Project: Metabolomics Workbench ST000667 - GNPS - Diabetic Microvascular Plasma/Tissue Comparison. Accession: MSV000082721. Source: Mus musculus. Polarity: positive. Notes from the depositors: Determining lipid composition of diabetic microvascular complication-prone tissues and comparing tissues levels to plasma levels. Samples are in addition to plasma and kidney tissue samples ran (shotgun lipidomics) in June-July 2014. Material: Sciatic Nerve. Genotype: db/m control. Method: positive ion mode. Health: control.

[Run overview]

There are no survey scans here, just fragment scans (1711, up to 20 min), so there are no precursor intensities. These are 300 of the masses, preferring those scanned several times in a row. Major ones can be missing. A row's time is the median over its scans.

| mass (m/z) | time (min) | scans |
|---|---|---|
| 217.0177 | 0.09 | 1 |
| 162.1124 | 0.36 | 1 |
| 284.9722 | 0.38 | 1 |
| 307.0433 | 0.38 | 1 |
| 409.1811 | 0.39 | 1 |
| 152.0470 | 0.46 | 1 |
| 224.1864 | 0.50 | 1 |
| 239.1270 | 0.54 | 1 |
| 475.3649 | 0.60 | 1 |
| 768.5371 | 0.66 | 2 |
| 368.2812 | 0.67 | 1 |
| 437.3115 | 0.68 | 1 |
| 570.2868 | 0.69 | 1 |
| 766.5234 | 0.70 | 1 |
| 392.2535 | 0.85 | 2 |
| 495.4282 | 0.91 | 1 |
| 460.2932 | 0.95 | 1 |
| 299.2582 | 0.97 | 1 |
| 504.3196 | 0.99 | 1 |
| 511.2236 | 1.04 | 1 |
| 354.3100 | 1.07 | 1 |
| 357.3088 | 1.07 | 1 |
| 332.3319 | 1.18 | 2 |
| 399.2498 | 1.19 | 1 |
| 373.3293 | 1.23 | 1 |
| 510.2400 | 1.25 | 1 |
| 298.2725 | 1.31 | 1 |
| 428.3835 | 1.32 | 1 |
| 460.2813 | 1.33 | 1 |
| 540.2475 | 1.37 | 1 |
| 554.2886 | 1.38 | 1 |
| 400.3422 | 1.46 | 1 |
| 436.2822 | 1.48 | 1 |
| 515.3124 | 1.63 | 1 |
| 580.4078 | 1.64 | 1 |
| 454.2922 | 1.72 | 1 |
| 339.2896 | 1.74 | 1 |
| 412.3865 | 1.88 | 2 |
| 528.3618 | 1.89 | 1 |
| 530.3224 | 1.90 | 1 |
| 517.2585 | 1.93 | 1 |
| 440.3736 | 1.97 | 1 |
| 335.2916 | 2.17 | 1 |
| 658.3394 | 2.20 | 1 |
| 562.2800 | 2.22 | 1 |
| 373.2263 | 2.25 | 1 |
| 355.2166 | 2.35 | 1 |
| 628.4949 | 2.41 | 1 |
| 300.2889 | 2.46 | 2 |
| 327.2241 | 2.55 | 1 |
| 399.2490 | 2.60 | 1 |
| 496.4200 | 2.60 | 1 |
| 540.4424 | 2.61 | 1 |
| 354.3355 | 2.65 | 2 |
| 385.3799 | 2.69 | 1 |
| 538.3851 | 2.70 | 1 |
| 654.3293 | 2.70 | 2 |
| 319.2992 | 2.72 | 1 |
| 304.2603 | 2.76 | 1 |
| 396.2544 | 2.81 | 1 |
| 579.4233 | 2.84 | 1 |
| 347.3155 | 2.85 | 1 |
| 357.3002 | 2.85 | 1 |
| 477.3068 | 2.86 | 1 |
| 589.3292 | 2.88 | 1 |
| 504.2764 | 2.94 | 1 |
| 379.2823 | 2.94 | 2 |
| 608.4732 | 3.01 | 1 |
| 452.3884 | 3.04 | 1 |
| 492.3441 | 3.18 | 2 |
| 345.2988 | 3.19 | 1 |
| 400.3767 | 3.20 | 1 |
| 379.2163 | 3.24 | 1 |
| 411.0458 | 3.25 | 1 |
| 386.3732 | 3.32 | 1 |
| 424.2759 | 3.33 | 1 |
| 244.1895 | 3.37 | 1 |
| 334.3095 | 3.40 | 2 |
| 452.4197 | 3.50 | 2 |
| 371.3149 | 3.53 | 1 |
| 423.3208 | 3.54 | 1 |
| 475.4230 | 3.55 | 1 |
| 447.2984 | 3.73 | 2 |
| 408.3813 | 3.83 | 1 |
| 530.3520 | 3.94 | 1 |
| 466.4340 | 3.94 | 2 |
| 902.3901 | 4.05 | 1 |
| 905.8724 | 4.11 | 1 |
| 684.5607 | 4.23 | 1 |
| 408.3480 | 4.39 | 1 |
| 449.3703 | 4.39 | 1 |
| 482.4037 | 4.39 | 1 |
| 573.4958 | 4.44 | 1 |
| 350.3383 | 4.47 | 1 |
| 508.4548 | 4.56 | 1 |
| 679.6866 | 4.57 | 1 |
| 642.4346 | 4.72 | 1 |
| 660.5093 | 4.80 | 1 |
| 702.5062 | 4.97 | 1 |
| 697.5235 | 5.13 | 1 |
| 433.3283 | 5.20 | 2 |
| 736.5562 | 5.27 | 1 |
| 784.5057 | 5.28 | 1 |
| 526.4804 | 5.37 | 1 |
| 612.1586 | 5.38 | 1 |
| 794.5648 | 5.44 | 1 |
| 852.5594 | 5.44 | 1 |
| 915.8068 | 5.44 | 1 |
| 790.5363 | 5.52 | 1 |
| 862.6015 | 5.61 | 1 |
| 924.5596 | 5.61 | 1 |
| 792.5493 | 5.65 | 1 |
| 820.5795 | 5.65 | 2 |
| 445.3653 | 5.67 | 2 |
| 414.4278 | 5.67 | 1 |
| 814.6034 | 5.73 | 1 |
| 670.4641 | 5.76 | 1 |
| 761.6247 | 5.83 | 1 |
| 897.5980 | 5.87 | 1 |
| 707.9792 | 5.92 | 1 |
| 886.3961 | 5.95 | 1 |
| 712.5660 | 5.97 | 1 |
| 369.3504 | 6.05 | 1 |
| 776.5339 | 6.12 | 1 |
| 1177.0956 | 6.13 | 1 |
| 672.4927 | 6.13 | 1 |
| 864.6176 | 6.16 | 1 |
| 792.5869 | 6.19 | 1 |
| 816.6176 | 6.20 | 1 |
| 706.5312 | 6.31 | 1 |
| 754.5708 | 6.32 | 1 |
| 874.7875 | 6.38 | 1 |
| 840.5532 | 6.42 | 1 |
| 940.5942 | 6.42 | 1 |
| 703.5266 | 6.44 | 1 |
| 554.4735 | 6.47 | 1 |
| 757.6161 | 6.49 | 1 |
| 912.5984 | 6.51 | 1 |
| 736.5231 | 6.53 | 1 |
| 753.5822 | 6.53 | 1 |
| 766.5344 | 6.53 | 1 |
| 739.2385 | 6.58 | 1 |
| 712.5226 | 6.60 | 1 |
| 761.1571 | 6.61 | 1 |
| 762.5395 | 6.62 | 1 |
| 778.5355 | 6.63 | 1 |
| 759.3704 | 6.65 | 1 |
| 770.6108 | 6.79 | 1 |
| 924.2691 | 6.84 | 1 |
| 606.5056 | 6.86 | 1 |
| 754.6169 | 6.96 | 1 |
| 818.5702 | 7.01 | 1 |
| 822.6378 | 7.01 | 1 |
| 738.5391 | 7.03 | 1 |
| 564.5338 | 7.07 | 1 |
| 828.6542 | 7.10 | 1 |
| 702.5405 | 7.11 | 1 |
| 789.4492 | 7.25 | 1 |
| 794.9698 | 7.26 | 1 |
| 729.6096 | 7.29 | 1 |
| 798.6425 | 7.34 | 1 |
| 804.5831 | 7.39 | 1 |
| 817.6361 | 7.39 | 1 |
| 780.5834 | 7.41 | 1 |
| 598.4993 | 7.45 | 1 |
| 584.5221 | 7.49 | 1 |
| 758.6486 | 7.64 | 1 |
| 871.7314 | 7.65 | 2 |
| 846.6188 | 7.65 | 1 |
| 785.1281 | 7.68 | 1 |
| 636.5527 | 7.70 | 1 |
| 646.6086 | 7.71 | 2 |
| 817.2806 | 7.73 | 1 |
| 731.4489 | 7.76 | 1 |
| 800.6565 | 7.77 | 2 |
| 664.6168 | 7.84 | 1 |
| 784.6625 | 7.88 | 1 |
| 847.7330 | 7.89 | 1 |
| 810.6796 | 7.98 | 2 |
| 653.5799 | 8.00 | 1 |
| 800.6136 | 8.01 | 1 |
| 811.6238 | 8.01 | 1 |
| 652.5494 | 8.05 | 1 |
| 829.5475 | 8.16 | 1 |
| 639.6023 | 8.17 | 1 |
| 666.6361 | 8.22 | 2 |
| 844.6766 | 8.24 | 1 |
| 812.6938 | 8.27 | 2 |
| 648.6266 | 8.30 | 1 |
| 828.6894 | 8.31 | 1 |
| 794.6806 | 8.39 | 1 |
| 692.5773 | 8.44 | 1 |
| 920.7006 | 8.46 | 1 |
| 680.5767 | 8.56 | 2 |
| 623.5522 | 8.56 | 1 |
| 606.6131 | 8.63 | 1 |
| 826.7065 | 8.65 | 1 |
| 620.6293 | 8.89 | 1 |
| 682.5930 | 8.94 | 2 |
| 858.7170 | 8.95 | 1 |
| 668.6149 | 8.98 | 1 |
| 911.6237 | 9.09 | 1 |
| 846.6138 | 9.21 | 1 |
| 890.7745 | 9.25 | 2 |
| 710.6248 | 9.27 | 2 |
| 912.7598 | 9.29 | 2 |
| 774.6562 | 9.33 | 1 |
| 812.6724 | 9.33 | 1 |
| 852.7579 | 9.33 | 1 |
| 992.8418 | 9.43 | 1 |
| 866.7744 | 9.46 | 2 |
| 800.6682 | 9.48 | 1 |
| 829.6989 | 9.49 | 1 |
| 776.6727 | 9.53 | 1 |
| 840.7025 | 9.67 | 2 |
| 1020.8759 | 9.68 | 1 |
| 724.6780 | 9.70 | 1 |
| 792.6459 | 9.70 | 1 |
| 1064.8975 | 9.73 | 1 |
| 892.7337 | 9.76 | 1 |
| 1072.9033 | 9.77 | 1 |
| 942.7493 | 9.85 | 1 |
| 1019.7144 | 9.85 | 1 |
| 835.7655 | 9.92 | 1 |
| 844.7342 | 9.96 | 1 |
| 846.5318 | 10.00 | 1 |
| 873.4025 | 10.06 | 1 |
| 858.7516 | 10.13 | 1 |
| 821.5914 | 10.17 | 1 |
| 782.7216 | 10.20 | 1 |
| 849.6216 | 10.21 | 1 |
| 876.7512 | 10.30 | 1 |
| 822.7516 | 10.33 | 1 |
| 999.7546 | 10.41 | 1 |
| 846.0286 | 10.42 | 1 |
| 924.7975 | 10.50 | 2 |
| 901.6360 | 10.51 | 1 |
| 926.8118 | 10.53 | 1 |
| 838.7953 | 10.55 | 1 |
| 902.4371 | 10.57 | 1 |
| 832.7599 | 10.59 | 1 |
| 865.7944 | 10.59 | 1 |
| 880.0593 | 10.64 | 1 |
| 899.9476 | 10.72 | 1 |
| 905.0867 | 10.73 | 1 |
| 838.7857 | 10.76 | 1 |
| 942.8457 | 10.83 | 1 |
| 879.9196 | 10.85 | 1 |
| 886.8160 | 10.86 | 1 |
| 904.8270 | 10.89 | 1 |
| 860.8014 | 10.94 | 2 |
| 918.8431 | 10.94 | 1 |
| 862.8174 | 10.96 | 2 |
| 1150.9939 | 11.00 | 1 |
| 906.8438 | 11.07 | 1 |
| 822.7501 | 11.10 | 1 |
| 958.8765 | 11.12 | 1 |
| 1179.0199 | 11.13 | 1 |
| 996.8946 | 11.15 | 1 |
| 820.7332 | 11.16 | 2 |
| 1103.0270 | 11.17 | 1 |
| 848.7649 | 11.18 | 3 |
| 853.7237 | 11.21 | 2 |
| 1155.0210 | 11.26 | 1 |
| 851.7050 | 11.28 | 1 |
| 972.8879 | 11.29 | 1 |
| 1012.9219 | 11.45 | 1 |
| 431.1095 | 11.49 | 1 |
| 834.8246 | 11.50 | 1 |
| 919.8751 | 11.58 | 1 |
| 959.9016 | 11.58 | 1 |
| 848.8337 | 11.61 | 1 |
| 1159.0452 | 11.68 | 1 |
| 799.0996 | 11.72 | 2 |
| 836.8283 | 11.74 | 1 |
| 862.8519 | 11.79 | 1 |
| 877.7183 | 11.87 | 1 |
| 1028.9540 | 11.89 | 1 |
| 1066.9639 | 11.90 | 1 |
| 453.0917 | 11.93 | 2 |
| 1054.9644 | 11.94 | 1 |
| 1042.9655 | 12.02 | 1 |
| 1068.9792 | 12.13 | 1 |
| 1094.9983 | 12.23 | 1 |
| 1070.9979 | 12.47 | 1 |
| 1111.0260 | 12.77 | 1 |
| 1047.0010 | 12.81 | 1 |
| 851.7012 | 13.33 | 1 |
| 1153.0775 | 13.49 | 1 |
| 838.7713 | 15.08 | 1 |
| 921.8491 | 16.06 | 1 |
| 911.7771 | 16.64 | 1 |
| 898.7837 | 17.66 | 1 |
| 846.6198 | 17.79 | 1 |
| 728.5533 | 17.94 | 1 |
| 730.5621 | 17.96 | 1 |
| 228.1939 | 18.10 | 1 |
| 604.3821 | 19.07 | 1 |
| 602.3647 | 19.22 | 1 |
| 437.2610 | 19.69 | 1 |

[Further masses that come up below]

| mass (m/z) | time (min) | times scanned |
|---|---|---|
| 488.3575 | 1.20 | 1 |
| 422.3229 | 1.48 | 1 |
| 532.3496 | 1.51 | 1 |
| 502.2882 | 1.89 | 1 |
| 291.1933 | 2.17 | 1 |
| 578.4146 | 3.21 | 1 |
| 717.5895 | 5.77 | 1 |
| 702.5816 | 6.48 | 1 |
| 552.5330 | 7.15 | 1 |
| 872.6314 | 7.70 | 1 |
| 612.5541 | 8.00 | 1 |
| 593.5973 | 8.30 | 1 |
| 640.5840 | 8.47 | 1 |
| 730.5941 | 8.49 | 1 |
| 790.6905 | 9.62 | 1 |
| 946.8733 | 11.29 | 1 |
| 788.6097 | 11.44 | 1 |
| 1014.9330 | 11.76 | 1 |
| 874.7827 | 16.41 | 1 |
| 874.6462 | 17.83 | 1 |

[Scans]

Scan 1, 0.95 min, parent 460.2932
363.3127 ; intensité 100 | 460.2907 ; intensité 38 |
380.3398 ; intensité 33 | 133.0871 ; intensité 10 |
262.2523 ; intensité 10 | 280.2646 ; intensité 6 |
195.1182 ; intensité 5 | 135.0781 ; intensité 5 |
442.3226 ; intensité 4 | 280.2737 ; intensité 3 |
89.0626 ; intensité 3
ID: Tentatively CCCCCCCCCCCCOCCOCCOCCOCCOS(=O)(=O)O or a related isomer (C20H42O8S, [M+NH4]+). Class: Organic sulfuric acids and derivatives.
Annotated peaks:
- 460.2907 C20H46NO8S+ (precursor)
- 363.3127 C20H43O5+ (loss of H3NO3S)
- 280.2646 C18H34NO+
- 262.2523 C18H32N+
- 195.1182 C15H15+
- 133.0871 C6H13O3+

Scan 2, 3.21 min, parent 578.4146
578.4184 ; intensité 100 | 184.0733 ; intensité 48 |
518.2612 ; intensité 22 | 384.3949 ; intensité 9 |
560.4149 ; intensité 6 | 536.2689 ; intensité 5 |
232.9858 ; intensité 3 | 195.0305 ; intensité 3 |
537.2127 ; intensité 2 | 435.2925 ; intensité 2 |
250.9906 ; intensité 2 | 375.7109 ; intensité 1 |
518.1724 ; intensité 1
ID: A weak lead: PC O-22:1, C30H60NO7P, [M+H]+.
Annotated peaks:
- 578.4184 C30H61NO7P+ (precursor)
- 184.0733 C5H15NO4P+

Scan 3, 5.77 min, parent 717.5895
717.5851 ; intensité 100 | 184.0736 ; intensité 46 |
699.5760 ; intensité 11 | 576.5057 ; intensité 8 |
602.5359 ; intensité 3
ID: SM 35:1;O2, C40H81N2O6P, [M+H]+; sphingomyelin by its class-specific fragments.
Annotated peaks:
- 717.5851 C40H82N2O6P+ (precursor)
- 699.5760 C40H80N2O5P+ (loss of H2O)
- 184.0736 C5H15NO4P+

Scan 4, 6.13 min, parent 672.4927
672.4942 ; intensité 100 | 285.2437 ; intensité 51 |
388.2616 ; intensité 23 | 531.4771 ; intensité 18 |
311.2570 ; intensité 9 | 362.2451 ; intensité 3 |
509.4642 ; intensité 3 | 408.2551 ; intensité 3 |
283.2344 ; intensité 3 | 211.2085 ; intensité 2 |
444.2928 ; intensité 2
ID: A weak lead: PE O-32:3, C37H70NO7P, [M+H]+.
Annotated peaks:
- 672.4942 C37H71NO7P+ (precursor)
- 531.4771 C35H63O3+ (loss of C2H8NO4P)
- 388.2616 C20H39NO4P+
- 362.2451 C18H37NO4P+
- 311.2570 C19H35O3+
- 285.2437 C17H33O3+

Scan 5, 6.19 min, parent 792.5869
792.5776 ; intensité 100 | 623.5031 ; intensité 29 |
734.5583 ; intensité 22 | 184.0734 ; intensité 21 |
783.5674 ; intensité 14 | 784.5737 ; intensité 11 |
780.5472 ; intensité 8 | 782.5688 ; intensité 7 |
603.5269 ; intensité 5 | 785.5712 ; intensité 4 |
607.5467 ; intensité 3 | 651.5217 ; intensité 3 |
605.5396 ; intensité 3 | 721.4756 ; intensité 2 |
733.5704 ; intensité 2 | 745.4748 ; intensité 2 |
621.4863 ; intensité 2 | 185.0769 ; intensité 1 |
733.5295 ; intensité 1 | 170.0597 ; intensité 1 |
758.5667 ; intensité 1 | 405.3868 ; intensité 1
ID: Lipid: PC O-38:6 (C46H82NO7P, [M+H]+).
Annotated peaks:
- 734.5583 C44H79O6P+•
- 621.4863 C34H70O7P+ (loss of C12H13N)
- 184.0734 C5H15NO4P+
- 170.0597 C11H8NO+

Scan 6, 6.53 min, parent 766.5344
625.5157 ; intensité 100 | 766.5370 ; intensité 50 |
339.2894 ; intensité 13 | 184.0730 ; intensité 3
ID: Lipid: PE 38:5 (C43H76NO8P, [M+H]+).
Annotated peaks:
- 766.5370 C43H77NO8P+ (precursor)
- 339.2894 C21H39O3+

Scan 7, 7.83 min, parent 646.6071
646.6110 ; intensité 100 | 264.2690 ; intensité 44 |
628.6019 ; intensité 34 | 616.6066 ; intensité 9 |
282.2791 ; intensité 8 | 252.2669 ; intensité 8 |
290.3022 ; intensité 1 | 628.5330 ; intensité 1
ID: The fragments point to ceramide: Cer 18:1;O2/24:2, C42H79NO3, [M+H]+.
Annotated peaks:
- 646.6110 C42H80NO3+ (precursor)
- 628.6019 C42H78NO2+ (loss of H2O)
- 616.6066 C41H78NO2+ (loss of CH2O)
- 282.2791 C18H36NO+
- 264.2690 C18H34N+

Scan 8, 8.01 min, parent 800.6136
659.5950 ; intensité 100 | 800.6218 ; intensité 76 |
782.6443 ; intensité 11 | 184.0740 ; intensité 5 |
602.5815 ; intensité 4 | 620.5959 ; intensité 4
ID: Level 3: PE 40:2 | C45H86NO8P | [M+H]+.
Annotated peaks:
- 800.6218 C45H87NO8P+ (precursor)
- 659.5950 C43H79O4+ (loss of C2H8NO4P)

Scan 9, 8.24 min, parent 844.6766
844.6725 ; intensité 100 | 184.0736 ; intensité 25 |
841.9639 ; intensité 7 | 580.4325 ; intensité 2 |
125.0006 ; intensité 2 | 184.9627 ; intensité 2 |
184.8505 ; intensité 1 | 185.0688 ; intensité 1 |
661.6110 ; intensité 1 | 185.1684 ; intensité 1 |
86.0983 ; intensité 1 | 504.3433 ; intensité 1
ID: Level 3: PC 40:1 | C48H94NO8P | [M+H]+.
Annotated peaks:
- 844.6725 C48H95NO8P+ (precursor)
- 580.4325 C30H63NO7P+
- 184.0736 C5H15NO4P+
- 125.0006 C2H6O4P+

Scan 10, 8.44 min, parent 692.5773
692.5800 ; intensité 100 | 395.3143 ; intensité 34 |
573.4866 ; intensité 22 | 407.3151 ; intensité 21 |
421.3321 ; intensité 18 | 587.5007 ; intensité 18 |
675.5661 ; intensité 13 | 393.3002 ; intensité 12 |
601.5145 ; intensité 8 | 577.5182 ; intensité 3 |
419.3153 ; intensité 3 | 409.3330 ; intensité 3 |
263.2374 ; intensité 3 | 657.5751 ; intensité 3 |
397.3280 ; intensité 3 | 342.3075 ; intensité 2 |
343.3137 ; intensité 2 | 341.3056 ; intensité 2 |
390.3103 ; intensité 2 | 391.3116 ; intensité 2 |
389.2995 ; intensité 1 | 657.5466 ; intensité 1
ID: triacylglycerol; TG 39:3; C42H74O6; [M+NH4]+.
Annotated peaks:
- 692.5800 C42H78NO6+ (precursor)
- 657.5466 C42H73O5+ (loss of H2O + NH3)
- 587.5007 C38H67O4+ (loss of C4H11NO2)
- 577.5182 C37H69O4+ (loss of C5H9NO2)
- 573.4866 C37H65O4+ (loss of C5H13NO2)
- 421.3321 C26H45O4+
- 419.3153 C26H43O4+
- 409.3330 C25H45O4+
- 407.3151 C25H43O4+
- 395.3143 C24H43O4+
- 393.3002 C24H41O4+
- 341.3056 C21H41O3+
- 263.2374 C18H31O+

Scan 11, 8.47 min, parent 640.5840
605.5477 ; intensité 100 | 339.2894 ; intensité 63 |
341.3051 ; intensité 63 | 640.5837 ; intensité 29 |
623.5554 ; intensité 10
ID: diacylglycerol; DG 18:0_18:1; C39H74O5; [M+NH4]+.
Annotated peaks:
- 640.5837 C39H78NO5+ (precursor)
- 605.5477 C39H73O4+ (loss of H2O + NH3)
- 341.3051 C21H41O3+
- 339.2894 C21H39O3+

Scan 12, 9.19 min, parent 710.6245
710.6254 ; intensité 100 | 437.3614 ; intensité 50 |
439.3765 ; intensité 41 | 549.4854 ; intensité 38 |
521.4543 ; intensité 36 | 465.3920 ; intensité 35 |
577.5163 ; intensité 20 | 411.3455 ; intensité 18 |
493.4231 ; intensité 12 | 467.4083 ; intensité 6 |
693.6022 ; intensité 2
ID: [M+NH4]+ of TG 40:1, C43H80O6 (rule-based lipid annotation).
Annotated peaks:
- 710.6254 C43H84NO6+ (precursor)
- 577.5163 C37H69O4+ (loss of C6H15NO2)
- 549.4854 C35H65O4+ (loss of C8H19NO2)
- 521.4543 C33H61O4+ (loss of C10H23NO2)
- 493.4231 C31H57O4+
- 467.4083 C29H55O4+
- 465.3920 C29H53O4+
- 439.3765 C27H51O4+
- 437.3614 C27H49O4+
- 411.3455 C25H47O4+

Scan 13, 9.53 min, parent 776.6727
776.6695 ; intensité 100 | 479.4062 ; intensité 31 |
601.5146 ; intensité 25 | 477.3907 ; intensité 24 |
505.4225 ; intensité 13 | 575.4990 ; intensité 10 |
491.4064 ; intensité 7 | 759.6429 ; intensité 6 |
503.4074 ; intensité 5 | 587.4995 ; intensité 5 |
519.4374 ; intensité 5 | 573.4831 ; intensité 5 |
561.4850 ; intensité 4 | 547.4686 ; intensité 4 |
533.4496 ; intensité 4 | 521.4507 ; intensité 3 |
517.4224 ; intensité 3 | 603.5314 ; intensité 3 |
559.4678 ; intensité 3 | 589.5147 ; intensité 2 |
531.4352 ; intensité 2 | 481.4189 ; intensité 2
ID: triacylglycerol; TG 45:3; C48H86O6; [M+NH4]+.
Annotated peaks:
- 776.6695 C48H90NO6+ (precursor)
- 603.5314 C39H71O4+ (loss of C9H19NO2)
- 561.4850 C36H65O4+
- 517.4224 C33H57O4+
- 505.4225 C32H57O4+
- 503.4074 C32H55O4+

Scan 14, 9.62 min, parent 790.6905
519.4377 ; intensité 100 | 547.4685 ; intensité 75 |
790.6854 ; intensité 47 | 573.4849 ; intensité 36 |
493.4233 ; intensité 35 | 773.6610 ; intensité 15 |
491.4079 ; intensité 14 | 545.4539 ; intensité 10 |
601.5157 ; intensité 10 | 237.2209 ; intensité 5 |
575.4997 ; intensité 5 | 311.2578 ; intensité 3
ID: Lipid: TG 46:3 (C49H88O6, [M+NH4]+).
Annotated peaks:
- 790.6854 C49H92NO6+ (precursor)
- 573.4849 C37H65O4+
- 545.4539 C35H61O4+
- 493.4233 C31H57O4+
- 491.4079 C31H55O4+
- 237.2209 C16H29O+

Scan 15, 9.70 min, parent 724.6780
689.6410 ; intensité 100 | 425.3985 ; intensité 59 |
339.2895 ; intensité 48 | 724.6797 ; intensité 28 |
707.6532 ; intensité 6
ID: [M+NH4]+ of DG 18:1_24:0, C45H86O5 (rule-based lipid annotation).
Annotated peaks:
- 724.6797 C45H90NO5+ (precursor)
- 707.6532 C45H87O5+ (loss of NH3)
- 689.6410 C45H85O4+ (loss of H2O + NH3)
- 425.3985 C27H53O3+
- 339.2895 C21H39O3+

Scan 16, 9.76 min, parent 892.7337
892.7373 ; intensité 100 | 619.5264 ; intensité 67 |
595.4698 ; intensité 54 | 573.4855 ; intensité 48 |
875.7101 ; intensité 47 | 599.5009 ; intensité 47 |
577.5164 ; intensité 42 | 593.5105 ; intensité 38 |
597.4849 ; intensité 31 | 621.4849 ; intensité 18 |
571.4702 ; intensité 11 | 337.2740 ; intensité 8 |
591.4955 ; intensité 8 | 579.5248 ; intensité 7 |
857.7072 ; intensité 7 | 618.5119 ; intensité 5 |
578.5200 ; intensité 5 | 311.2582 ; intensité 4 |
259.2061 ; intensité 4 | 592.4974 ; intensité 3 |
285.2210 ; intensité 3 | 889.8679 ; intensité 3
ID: triacylglycerol; TG 54:8; C57H94O6; [M+NH4]+. Sum composition; the individual chains are not resolved.
Annotated peaks:
- 892.7373 C57H98NO6+ (precursor)
- 875.7101 C57H95O6+ (loss of NH3)
- 857.7072 C57H93O5+ (loss of H2O + NH3)
- 621.4849 C41H65O4+
- 619.5264 C39H71O5+
- 618.5119 C38H68NO5+
- 599.5009 C39H67O4+
- 597.4849 C39H65O4+
- 595.4698 C39H63O4+
- 591.4955 C37H67O5+
- 577.5164 C37H69O4+
- 573.4855 C37H65O4+
- 571.4702 C37H63O4+
- 337.2740 C21H37O3+
- 311.2582 C19H35O3+
- 285.2210 C20H29O+
- 259.2061 C18H27O+

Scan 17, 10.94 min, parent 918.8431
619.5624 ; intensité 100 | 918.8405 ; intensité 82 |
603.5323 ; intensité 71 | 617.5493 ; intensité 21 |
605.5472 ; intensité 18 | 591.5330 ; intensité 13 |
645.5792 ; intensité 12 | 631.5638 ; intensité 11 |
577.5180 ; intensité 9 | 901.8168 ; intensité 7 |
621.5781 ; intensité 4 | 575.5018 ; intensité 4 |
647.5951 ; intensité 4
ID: Lipid: TG 55:2 (C58H108O6, [M+NH4]+).
Annotated peaks:
- 918.8405 C58H112NO6+ (precursor)
- 645.5792 C42H77O4+
- 631.5638 C41H75O4+
- 617.5493 C40H73O4+
- 605.5472 C39H73O4+
- 603.5323 C39H71O4+
- 591.5330 C38H71O4+
- 577.5180 C37H69O4+
- 575.5018 C37H67O4+

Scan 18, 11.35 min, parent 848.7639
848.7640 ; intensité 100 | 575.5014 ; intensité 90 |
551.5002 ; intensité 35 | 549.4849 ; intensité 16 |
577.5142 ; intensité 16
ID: triacylglycerol; TG 50:2; C53H98O6; [M+NH4]+.
Annotated peaks:
- 848.7640 C53H102NO6+ (precursor)
- 575.5014 C37H67O4+
- 549.4849 C35H65O4+

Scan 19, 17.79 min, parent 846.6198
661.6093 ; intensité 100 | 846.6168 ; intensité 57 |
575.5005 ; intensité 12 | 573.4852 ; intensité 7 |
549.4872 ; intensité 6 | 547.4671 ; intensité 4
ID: Lipid: PS 40:1 (C46H88NO10P, [M+H]+).
Annotated peaks:
- 846.6168 C46H89NO10P+ (precursor)
- 573.4852 C37H65O4+
- 549.4872 C35H65O4+

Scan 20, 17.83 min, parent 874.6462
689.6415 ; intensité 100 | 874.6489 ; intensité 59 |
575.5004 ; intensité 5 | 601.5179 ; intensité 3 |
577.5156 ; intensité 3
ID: [M+H]+ of PS 42:1, C48H92NO10P (rule-based lipid annotation).

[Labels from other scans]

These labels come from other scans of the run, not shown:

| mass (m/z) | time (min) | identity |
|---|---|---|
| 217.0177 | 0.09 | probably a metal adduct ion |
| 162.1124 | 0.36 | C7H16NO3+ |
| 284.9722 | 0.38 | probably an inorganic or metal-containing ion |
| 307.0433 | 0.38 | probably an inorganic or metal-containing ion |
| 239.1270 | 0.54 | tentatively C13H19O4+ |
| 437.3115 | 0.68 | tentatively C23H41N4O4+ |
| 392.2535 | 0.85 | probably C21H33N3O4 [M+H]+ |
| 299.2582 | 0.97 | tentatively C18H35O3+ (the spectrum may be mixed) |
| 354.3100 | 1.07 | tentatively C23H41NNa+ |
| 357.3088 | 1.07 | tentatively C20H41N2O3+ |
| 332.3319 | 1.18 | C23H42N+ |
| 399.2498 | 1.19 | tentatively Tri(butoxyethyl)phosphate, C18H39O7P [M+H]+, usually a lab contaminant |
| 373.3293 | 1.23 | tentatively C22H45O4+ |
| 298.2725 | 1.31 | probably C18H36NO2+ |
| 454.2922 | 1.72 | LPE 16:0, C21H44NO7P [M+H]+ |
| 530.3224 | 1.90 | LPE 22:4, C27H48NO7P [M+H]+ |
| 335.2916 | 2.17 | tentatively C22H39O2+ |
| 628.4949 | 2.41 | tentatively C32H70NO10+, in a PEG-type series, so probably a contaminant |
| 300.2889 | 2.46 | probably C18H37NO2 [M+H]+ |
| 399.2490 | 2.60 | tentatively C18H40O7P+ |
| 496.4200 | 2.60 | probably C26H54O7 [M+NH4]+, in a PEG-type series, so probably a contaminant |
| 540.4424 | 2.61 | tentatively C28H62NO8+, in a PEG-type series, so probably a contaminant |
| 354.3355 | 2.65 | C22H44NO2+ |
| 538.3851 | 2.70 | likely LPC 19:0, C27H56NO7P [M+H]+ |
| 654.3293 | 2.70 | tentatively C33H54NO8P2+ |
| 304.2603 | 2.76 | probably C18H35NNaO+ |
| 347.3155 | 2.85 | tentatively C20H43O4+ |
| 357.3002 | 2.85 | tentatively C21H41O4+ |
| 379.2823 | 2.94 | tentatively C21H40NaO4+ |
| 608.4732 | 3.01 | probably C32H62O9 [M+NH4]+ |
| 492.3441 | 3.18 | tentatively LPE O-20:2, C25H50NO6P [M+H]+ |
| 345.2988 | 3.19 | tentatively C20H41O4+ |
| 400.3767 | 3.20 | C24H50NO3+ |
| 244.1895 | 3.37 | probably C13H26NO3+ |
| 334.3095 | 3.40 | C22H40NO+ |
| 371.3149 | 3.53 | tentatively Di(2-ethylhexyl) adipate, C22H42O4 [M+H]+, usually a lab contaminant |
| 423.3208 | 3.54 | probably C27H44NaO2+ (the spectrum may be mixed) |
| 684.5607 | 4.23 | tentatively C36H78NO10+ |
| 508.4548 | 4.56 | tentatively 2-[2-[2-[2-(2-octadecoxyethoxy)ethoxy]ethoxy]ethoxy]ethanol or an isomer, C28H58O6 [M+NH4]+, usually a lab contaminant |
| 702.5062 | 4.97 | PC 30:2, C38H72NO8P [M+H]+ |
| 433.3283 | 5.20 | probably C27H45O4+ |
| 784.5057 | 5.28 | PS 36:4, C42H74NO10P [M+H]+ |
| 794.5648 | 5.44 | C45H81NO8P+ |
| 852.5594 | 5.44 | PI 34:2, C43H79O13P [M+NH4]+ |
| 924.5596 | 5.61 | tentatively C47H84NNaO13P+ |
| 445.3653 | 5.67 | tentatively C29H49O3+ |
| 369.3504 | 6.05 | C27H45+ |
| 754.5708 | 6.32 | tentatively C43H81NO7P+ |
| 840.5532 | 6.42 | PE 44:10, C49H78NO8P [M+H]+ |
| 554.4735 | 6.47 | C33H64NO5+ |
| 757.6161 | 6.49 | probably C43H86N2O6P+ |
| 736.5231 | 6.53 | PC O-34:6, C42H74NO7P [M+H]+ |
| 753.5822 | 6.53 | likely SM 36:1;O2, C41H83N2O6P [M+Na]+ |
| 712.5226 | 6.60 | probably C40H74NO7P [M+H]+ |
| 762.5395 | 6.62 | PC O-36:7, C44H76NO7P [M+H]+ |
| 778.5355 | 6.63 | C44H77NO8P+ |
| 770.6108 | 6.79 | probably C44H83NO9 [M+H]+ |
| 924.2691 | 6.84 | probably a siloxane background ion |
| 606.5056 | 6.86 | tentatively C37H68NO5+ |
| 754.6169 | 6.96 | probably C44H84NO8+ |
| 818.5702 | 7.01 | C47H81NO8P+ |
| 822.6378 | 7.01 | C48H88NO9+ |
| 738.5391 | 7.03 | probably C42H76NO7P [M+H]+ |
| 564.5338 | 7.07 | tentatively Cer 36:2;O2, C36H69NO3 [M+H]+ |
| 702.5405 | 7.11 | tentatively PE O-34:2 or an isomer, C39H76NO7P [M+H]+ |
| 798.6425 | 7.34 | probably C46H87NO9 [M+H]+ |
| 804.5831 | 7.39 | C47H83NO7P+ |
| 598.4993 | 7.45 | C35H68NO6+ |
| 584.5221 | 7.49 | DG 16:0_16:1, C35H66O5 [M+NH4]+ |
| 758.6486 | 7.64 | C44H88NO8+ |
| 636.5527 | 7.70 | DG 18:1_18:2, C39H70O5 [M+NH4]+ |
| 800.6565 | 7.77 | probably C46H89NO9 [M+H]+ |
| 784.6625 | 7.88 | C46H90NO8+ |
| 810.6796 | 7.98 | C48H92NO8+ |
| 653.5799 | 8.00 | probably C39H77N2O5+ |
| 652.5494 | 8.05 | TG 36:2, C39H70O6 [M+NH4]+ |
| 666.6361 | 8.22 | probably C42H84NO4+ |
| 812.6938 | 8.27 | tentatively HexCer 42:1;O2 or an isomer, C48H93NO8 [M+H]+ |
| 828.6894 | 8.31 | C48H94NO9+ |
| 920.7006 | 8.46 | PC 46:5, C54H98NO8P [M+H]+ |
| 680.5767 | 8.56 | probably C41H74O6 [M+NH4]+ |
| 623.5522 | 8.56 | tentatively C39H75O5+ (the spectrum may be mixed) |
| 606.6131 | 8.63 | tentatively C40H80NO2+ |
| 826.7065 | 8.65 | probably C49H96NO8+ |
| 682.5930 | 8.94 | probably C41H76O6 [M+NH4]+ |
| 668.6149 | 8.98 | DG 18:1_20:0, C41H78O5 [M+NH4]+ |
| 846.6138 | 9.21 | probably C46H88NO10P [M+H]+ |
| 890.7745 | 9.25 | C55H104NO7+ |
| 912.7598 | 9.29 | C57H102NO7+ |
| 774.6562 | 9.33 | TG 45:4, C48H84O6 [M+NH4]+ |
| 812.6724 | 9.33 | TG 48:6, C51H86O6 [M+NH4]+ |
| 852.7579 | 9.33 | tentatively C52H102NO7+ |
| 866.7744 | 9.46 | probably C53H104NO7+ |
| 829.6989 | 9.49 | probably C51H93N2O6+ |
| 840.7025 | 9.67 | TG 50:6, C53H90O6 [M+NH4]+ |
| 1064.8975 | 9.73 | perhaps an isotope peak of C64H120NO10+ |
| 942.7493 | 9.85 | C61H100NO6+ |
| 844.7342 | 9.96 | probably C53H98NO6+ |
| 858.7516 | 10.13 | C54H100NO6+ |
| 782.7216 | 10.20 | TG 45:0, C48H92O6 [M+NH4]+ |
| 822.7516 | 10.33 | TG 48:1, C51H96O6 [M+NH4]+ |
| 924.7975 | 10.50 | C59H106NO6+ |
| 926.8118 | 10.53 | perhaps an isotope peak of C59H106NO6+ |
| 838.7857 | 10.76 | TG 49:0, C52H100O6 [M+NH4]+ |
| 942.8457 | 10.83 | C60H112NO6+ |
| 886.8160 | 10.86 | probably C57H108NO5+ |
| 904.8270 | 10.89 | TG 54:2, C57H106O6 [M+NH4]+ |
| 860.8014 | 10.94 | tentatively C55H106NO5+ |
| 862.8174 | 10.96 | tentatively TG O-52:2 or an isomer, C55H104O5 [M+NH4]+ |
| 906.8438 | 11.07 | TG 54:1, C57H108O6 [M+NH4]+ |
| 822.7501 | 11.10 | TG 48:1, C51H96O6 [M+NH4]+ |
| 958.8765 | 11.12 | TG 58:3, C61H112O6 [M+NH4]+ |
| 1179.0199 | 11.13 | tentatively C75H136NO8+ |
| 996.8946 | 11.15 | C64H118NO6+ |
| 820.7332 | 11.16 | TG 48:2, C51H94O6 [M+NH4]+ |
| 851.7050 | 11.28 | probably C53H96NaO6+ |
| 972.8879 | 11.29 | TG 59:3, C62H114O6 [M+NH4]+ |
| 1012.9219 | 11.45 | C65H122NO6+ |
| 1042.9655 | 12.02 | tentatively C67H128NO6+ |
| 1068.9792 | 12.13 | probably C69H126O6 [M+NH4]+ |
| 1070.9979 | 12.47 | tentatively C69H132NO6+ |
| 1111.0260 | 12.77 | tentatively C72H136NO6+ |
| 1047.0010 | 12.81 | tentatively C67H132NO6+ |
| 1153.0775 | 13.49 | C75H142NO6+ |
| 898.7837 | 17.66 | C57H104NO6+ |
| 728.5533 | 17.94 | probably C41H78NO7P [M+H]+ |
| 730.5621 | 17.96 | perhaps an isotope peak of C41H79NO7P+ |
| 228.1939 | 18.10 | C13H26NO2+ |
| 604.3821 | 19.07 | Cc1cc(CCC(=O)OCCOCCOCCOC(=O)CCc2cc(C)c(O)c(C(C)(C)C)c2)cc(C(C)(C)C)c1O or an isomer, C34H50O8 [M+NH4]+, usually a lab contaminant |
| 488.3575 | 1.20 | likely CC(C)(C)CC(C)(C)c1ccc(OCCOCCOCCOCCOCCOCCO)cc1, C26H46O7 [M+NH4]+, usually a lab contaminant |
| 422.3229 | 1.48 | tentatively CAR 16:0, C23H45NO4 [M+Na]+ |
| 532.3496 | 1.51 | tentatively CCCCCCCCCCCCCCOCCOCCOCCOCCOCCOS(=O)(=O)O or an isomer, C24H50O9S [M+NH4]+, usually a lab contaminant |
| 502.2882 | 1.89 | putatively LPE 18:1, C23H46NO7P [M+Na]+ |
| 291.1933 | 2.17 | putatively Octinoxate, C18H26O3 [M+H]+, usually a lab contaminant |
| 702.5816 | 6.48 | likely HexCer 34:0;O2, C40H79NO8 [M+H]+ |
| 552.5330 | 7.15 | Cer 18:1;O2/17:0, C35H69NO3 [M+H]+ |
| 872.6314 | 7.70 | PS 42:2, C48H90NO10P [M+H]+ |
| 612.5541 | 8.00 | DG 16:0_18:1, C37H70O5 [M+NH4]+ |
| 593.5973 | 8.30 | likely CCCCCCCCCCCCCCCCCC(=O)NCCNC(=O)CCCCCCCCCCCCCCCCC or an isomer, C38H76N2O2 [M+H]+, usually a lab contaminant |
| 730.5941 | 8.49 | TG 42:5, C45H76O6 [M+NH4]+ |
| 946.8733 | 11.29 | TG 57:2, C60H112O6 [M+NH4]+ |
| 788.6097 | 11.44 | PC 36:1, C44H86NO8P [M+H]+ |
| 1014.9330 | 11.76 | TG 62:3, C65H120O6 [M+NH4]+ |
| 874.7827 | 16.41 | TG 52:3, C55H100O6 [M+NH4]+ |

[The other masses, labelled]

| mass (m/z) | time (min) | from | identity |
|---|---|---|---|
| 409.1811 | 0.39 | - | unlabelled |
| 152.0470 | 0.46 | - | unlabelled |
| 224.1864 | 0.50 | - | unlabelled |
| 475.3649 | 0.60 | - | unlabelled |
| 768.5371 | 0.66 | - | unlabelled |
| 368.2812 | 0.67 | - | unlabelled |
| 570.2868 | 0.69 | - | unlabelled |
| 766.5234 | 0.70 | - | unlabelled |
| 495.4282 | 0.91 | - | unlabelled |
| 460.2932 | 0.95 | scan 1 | tentatively CCCCCCCCCCCCOCCOCCOCCOCCOS(=O)(=O)O or an isomer, C20H42O8S [M+NH4]+, usually a lab contaminant |
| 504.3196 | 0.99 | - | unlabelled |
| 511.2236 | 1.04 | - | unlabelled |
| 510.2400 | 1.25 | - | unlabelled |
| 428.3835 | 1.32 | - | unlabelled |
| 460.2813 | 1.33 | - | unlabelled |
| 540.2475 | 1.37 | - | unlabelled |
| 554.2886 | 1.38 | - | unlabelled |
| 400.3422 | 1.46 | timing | probably [M+H]+ of the molecule that gives 422.3229 (tentatively CAR 16:0) |
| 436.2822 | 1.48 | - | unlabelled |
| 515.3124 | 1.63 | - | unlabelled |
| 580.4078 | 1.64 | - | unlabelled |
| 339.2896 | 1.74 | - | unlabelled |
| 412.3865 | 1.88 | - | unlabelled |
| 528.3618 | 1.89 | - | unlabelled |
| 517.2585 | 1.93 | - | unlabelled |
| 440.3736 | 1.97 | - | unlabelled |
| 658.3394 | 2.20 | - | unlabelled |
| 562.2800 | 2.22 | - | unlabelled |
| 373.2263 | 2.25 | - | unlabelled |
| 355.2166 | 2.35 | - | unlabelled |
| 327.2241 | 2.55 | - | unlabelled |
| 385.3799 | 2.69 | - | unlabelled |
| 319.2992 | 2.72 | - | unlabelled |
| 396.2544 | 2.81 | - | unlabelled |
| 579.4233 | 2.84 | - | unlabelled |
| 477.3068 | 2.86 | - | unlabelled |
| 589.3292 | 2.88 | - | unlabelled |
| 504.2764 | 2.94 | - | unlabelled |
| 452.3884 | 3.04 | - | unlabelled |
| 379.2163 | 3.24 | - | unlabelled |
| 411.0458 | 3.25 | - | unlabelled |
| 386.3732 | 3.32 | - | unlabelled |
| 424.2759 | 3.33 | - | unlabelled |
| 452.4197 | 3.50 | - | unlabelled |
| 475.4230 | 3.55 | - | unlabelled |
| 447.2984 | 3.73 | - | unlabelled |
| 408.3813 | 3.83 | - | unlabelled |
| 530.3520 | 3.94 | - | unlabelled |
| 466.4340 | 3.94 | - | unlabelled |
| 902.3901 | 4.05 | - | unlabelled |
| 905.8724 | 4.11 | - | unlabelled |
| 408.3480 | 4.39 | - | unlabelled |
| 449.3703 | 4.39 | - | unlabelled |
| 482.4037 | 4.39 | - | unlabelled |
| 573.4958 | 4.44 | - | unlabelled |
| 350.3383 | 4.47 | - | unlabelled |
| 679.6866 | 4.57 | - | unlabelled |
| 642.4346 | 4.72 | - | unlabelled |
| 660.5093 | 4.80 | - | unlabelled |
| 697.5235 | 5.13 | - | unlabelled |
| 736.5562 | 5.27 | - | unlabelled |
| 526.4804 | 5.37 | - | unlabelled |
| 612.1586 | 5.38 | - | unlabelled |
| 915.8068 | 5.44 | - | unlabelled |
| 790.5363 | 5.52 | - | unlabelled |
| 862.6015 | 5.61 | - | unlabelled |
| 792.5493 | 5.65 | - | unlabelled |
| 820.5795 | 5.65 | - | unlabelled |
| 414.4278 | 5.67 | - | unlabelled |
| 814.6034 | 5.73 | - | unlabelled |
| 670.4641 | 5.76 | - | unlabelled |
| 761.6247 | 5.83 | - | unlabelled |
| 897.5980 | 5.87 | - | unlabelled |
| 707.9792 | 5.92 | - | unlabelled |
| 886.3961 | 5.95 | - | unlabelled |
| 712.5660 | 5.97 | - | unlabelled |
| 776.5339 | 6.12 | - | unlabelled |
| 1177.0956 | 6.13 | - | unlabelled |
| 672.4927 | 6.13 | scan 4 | tentatively PE O-32:3, C37H70NO7P [M+H]+ |
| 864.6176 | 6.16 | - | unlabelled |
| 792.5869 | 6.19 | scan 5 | PC O-38:6, C46H82NO7P [M+H]+ |
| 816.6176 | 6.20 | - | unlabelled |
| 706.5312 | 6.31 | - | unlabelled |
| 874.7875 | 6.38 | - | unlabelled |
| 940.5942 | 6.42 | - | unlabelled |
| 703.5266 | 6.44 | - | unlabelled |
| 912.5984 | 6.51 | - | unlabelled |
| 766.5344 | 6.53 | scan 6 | PE 38:5, C43H76NO8P [M+H]+ |
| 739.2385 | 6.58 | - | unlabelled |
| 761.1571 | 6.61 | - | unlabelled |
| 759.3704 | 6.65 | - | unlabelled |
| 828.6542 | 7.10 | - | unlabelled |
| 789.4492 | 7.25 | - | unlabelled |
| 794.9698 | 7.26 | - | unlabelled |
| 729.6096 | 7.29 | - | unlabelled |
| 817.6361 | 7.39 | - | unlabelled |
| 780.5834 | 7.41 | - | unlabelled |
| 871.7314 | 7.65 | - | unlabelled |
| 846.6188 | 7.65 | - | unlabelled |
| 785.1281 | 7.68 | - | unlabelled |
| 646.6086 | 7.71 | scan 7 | Cer 18:1;O2/24:2, C42H79NO3 [M+H]+ |
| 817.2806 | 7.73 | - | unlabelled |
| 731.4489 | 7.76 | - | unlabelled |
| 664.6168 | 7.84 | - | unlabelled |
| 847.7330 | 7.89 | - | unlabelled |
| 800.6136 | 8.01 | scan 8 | PE 40:2, C45H86NO8P [M+H]+ |
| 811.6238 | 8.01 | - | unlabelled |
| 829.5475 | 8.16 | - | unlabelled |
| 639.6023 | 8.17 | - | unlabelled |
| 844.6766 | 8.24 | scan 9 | PC 40:1, C48H94NO8P [M+H]+ |
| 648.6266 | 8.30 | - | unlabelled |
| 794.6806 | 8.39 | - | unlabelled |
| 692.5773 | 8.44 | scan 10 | TG 39:3, C42H74O6 [M+NH4]+ |
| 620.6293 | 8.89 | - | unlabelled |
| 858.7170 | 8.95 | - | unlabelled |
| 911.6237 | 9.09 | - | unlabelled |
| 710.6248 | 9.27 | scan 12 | TG 40:1, C43H80O6 [M+NH4]+ |
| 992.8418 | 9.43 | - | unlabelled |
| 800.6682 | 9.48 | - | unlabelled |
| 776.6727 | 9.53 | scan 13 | TG 45:3, C48H86O6 [M+NH4]+ |
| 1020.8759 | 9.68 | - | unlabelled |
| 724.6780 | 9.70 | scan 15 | DG 18:1_24:0, C45H86O5 [M+NH4]+ |
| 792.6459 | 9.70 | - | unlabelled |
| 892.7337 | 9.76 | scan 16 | TG 54:8, C57H94O6 [M+NH4]+ |
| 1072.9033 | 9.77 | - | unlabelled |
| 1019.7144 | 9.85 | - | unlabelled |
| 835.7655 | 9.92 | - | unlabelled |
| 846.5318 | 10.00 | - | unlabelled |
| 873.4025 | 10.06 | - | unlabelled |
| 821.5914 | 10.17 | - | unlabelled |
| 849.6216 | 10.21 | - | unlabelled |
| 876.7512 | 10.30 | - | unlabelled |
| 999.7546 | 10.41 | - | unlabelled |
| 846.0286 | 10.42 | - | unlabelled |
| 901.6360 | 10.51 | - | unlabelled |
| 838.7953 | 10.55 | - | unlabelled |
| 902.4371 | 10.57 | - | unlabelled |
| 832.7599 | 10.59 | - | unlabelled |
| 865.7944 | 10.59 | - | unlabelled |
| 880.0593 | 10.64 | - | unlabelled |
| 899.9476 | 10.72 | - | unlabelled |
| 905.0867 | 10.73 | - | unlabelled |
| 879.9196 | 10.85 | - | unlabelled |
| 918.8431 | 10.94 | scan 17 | TG 55:2, C58H108O6 [M+NH4]+ |
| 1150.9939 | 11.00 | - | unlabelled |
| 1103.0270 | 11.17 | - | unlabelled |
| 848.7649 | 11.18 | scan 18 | TG 50:2, C53H98O6 [M+NH4]+ |
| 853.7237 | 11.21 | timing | probably [M+Na]+ of the molecule that gives 848.7649 (TG 50:2) |
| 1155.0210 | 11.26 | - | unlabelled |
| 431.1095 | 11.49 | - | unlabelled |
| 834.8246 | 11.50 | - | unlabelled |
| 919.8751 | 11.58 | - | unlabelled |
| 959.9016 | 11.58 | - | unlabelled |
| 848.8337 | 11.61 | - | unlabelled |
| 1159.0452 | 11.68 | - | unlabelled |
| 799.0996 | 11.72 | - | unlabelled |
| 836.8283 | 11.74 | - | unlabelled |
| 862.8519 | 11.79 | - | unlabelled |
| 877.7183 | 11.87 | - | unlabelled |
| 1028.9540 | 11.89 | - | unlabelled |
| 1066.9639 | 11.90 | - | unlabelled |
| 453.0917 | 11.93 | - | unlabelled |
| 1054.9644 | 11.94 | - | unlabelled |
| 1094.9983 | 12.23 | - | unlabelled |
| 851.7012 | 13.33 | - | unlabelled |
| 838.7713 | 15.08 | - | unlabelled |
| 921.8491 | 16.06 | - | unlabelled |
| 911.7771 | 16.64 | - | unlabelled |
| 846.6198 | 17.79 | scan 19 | PS 40:1, C46H88NO10P [M+H]+ |
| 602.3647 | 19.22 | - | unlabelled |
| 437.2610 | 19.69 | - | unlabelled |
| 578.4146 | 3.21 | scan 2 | tentatively PC O-22:1, C30H60NO7P [M+H]+ |
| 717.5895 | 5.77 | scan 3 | SM 35:1;O2, C40H81N2O6P [M+H]+ |
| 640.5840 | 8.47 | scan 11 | DG 18:0_18:1, C39H74O5 [M+NH4]+ |
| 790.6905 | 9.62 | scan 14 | TG 46:3, C49H88O6 [M+NH4]+ |
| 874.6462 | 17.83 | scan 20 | PS 42:1, C48H92NO10P [M+H]+ |

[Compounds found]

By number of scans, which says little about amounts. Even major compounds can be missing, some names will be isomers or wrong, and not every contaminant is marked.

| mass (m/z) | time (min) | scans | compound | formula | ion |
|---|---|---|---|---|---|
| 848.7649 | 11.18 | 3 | TG 50:2 | C53H98O6 | [M+NH4]+ |
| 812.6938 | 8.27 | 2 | tentatively HexCer 42:1;O2 or an isomer | C48H93NO8 | [M+H]+ |
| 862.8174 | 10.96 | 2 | tentatively TG O-52:2 or an isomer | C55H104O5 | [M+NH4]+ |
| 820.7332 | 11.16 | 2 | TG 48:2 | C51H94O6 | [M+NH4]+ |
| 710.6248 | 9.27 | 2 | TG 40:1 | C43H80O6 | [M+NH4]+ |
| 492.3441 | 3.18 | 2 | tentatively LPE O-20:2 | C25H50NO6P | [M+H]+ |
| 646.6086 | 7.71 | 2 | Cer 18:1;O2/24:2 | C42H79NO3 | [M+H]+ |
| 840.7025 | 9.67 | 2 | TG 50:6 | C53H90O6 | [M+NH4]+ |
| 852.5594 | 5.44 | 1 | PI 34:2 | C43H79O13P | [M+NH4]+ |
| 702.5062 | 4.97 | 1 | PC 30:2 | C38H72NO8P | [M+H]+ |
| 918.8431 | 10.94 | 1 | TG 55:2 | C58H108O6 | [M+NH4]+ |
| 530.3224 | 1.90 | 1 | LPE 22:4 | C27H48NO7P | [M+H]+ |
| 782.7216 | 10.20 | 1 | TG 45:0 | C48H92O6 | [M+NH4]+ |
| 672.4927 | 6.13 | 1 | tentatively PE O-32:3 | C37H70NO7P | [M+H]+ |
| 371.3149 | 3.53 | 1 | tentatively Di(2-ethylhexyl) adipate, usually a lab contaminant | C22H42O4 | [M+H]+ |
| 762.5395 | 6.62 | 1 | PC O-36:7 | C44H76NO7P | [M+H]+ |
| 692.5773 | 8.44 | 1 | TG 39:3 | C42H74O6 | [M+NH4]+ |
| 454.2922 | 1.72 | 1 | LPE 16:0 | C21H44NO7P | [M+H]+ |
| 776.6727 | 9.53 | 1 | TG 45:3 | C48H86O6 | [M+NH4]+ |
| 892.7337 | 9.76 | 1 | TG 54:8 | C57H94O6 | [M+NH4]+ |
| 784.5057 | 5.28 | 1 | PS 36:4 | C42H74NO10P | [M+H]+ |
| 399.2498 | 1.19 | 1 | tentatively Tri(butoxyethyl)phosphate, usually a lab contaminant | C18H39O7P | [M+H]+ |
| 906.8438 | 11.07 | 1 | TG 54:1 | C57H108O6 | [M+NH4]+ |
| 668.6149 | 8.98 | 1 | DG 18:1_20:0 | C41H78O5 | [M+NH4]+ |
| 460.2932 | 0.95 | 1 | tentatively CCCCCCCCCCCCOCCOCCOCCOCCOS(=O)(=O)O or an isomer, usually a lab contaminant | C20H42O8S | [M+NH4]+ |
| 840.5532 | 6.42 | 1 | PE 44:10 | C49H78NO8P | [M+H]+ |
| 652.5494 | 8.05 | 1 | TG 36:2 | C39H70O6 | [M+NH4]+ |
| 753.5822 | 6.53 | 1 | likely SM 36:1;O2 | C41H83N2O6P | [M+Na]+ |
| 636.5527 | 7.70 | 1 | DG 18:1_18:2 | C39H70O5 | [M+NH4]+ |
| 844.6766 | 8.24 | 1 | PC 40:1 | C48H94NO8P | [M+H]+ |
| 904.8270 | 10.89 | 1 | TG 54:2 | C57H106O6 | [M+NH4]+ |
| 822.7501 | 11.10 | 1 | TG 48:1 | C51H96O6 | [M+NH4]+ |
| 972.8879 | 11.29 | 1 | TG 59:3 | C62H114O6 | [M+NH4]+ |
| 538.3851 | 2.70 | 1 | likely LPC 19:0 | C27H56NO7P | [M+H]+ |
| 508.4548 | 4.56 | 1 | tentatively 2-[2-[2-[2-(2-octadecoxyethoxy)ethoxy]ethoxy]ethoxy]ethanol or an isomer, usually a lab contaminant | C28H58O6 | [M+NH4]+ |
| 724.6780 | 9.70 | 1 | DG 18:1_24:0 | C45H86O5 | [M+NH4]+ |
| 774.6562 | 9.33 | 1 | TG 45:4 | C48H84O6 | [M+NH4]+ |
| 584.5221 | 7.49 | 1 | DG 16:0_16:1 | C35H66O5 | [M+NH4]+ |
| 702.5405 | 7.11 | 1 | tentatively PE O-34:2 or an isomer | C39H76NO7P | [M+H]+ |
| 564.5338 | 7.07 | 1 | tentatively Cer 36:2;O2 | C36H69NO3 | [M+H]+ |
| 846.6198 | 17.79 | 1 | PS 40:1 | C46H88NO10P | [M+H]+ |
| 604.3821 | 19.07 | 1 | Cc1cc(CCC(=O)OCCOCCOCCOC(=O)CCc2cc(C)c(O)c(C(C)(C)C)c2)cc(C(C)(C)C)c1O or an isomer, usually a lab contaminant | C34H50O8 | [M+NH4]+ |
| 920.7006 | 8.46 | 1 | PC 46:5 | C54H98NO8P | [M+H]+ |
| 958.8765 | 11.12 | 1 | TG 58:3 | C61H112O6 | [M+NH4]+ |
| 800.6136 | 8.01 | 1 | PE 40:2 | C45H86NO8P | [M+H]+ |
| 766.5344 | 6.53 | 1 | PE 38:5 | C43H76NO8P | [M+H]+ |
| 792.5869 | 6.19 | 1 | PC O-38:6 | C46H82NO7P | [M+H]+ |
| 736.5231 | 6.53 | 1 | PC O-34:6 | C42H74NO7P | [M+H]+ |
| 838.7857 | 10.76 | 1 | TG 49:0 | C52H100O6 | [M+NH4]+ |
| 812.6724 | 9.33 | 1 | TG 48:6 | C51H86O6 | [M+NH4]+ |
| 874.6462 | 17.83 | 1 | PS 42:1 | C48H92NO10P | [M+H]+ |
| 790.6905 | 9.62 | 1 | TG 46:3 | C49H88O6 | [M+NH4]+ |
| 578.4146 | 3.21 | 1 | tentatively PC O-22:1 | C30H60NO7P | [M+H]+ |
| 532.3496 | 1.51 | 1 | tentatively CCCCCCCCCCCCCCOCCOCCOCCOCCOCCOS(=O)(=O)O or an isomer, usually a lab contaminant | C24H50O9S | [M+NH4]+ |
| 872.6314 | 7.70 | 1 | PS 42:2 | C48H90NO10P | [M+H]+ |
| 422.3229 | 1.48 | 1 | tentatively CAR 16:0 | C23H45NO4 | [M+Na]+ |
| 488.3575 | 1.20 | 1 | likely CC(C)(C)CC(C)(C)c1ccc(OCCOCCOCCOCCOCCOCCO)cc1, usually a lab contaminant | C26H46O7 | [M+NH4]+ |
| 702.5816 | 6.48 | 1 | likely HexCer 34:0;O2 | C40H79NO8 | [M+H]+ |
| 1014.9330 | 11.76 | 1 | TG 62:3 | C65H120O6 | [M+NH4]+ |
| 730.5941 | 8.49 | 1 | TG 42:5 | C45H76O6 | [M+NH4]+ |
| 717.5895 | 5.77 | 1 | SM 35:1;O2 | C40H81N2O6P | [M+H]+ |
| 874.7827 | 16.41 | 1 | TG 52:3 | C55H100O6 | [M+NH4]+ |
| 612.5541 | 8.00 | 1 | DG 16:0_18:1 | C37H70O5 | [M+NH4]+ |
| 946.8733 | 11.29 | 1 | TG 57:2 | C60H112O6 | [M+NH4]+ |
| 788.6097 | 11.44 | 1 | PC 36:1 | C44H86NO8P | [M+H]+ |
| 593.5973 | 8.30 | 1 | likely CCCCCCCCCCCCCCCCCC(=O)NCCNC(=O)CCCCCCCCCCCCCCCCC or an isomer, usually a lab contaminant | C38H76N2O2 | [M+H]+ |
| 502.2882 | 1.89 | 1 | putatively LPE 18:1 | C23H46NO7P | [M+Na]+ |
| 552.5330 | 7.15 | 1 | Cer 18:1;O2/17:0 | C35H69NO3 | [M+H]+ |
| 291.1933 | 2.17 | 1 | putatively Octinoxate, usually a lab contaminant | C18H26O3 | [M+H]+ |
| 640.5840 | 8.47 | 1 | DG 18:0_18:1 | C39H74O5 | [M+NH4]+ |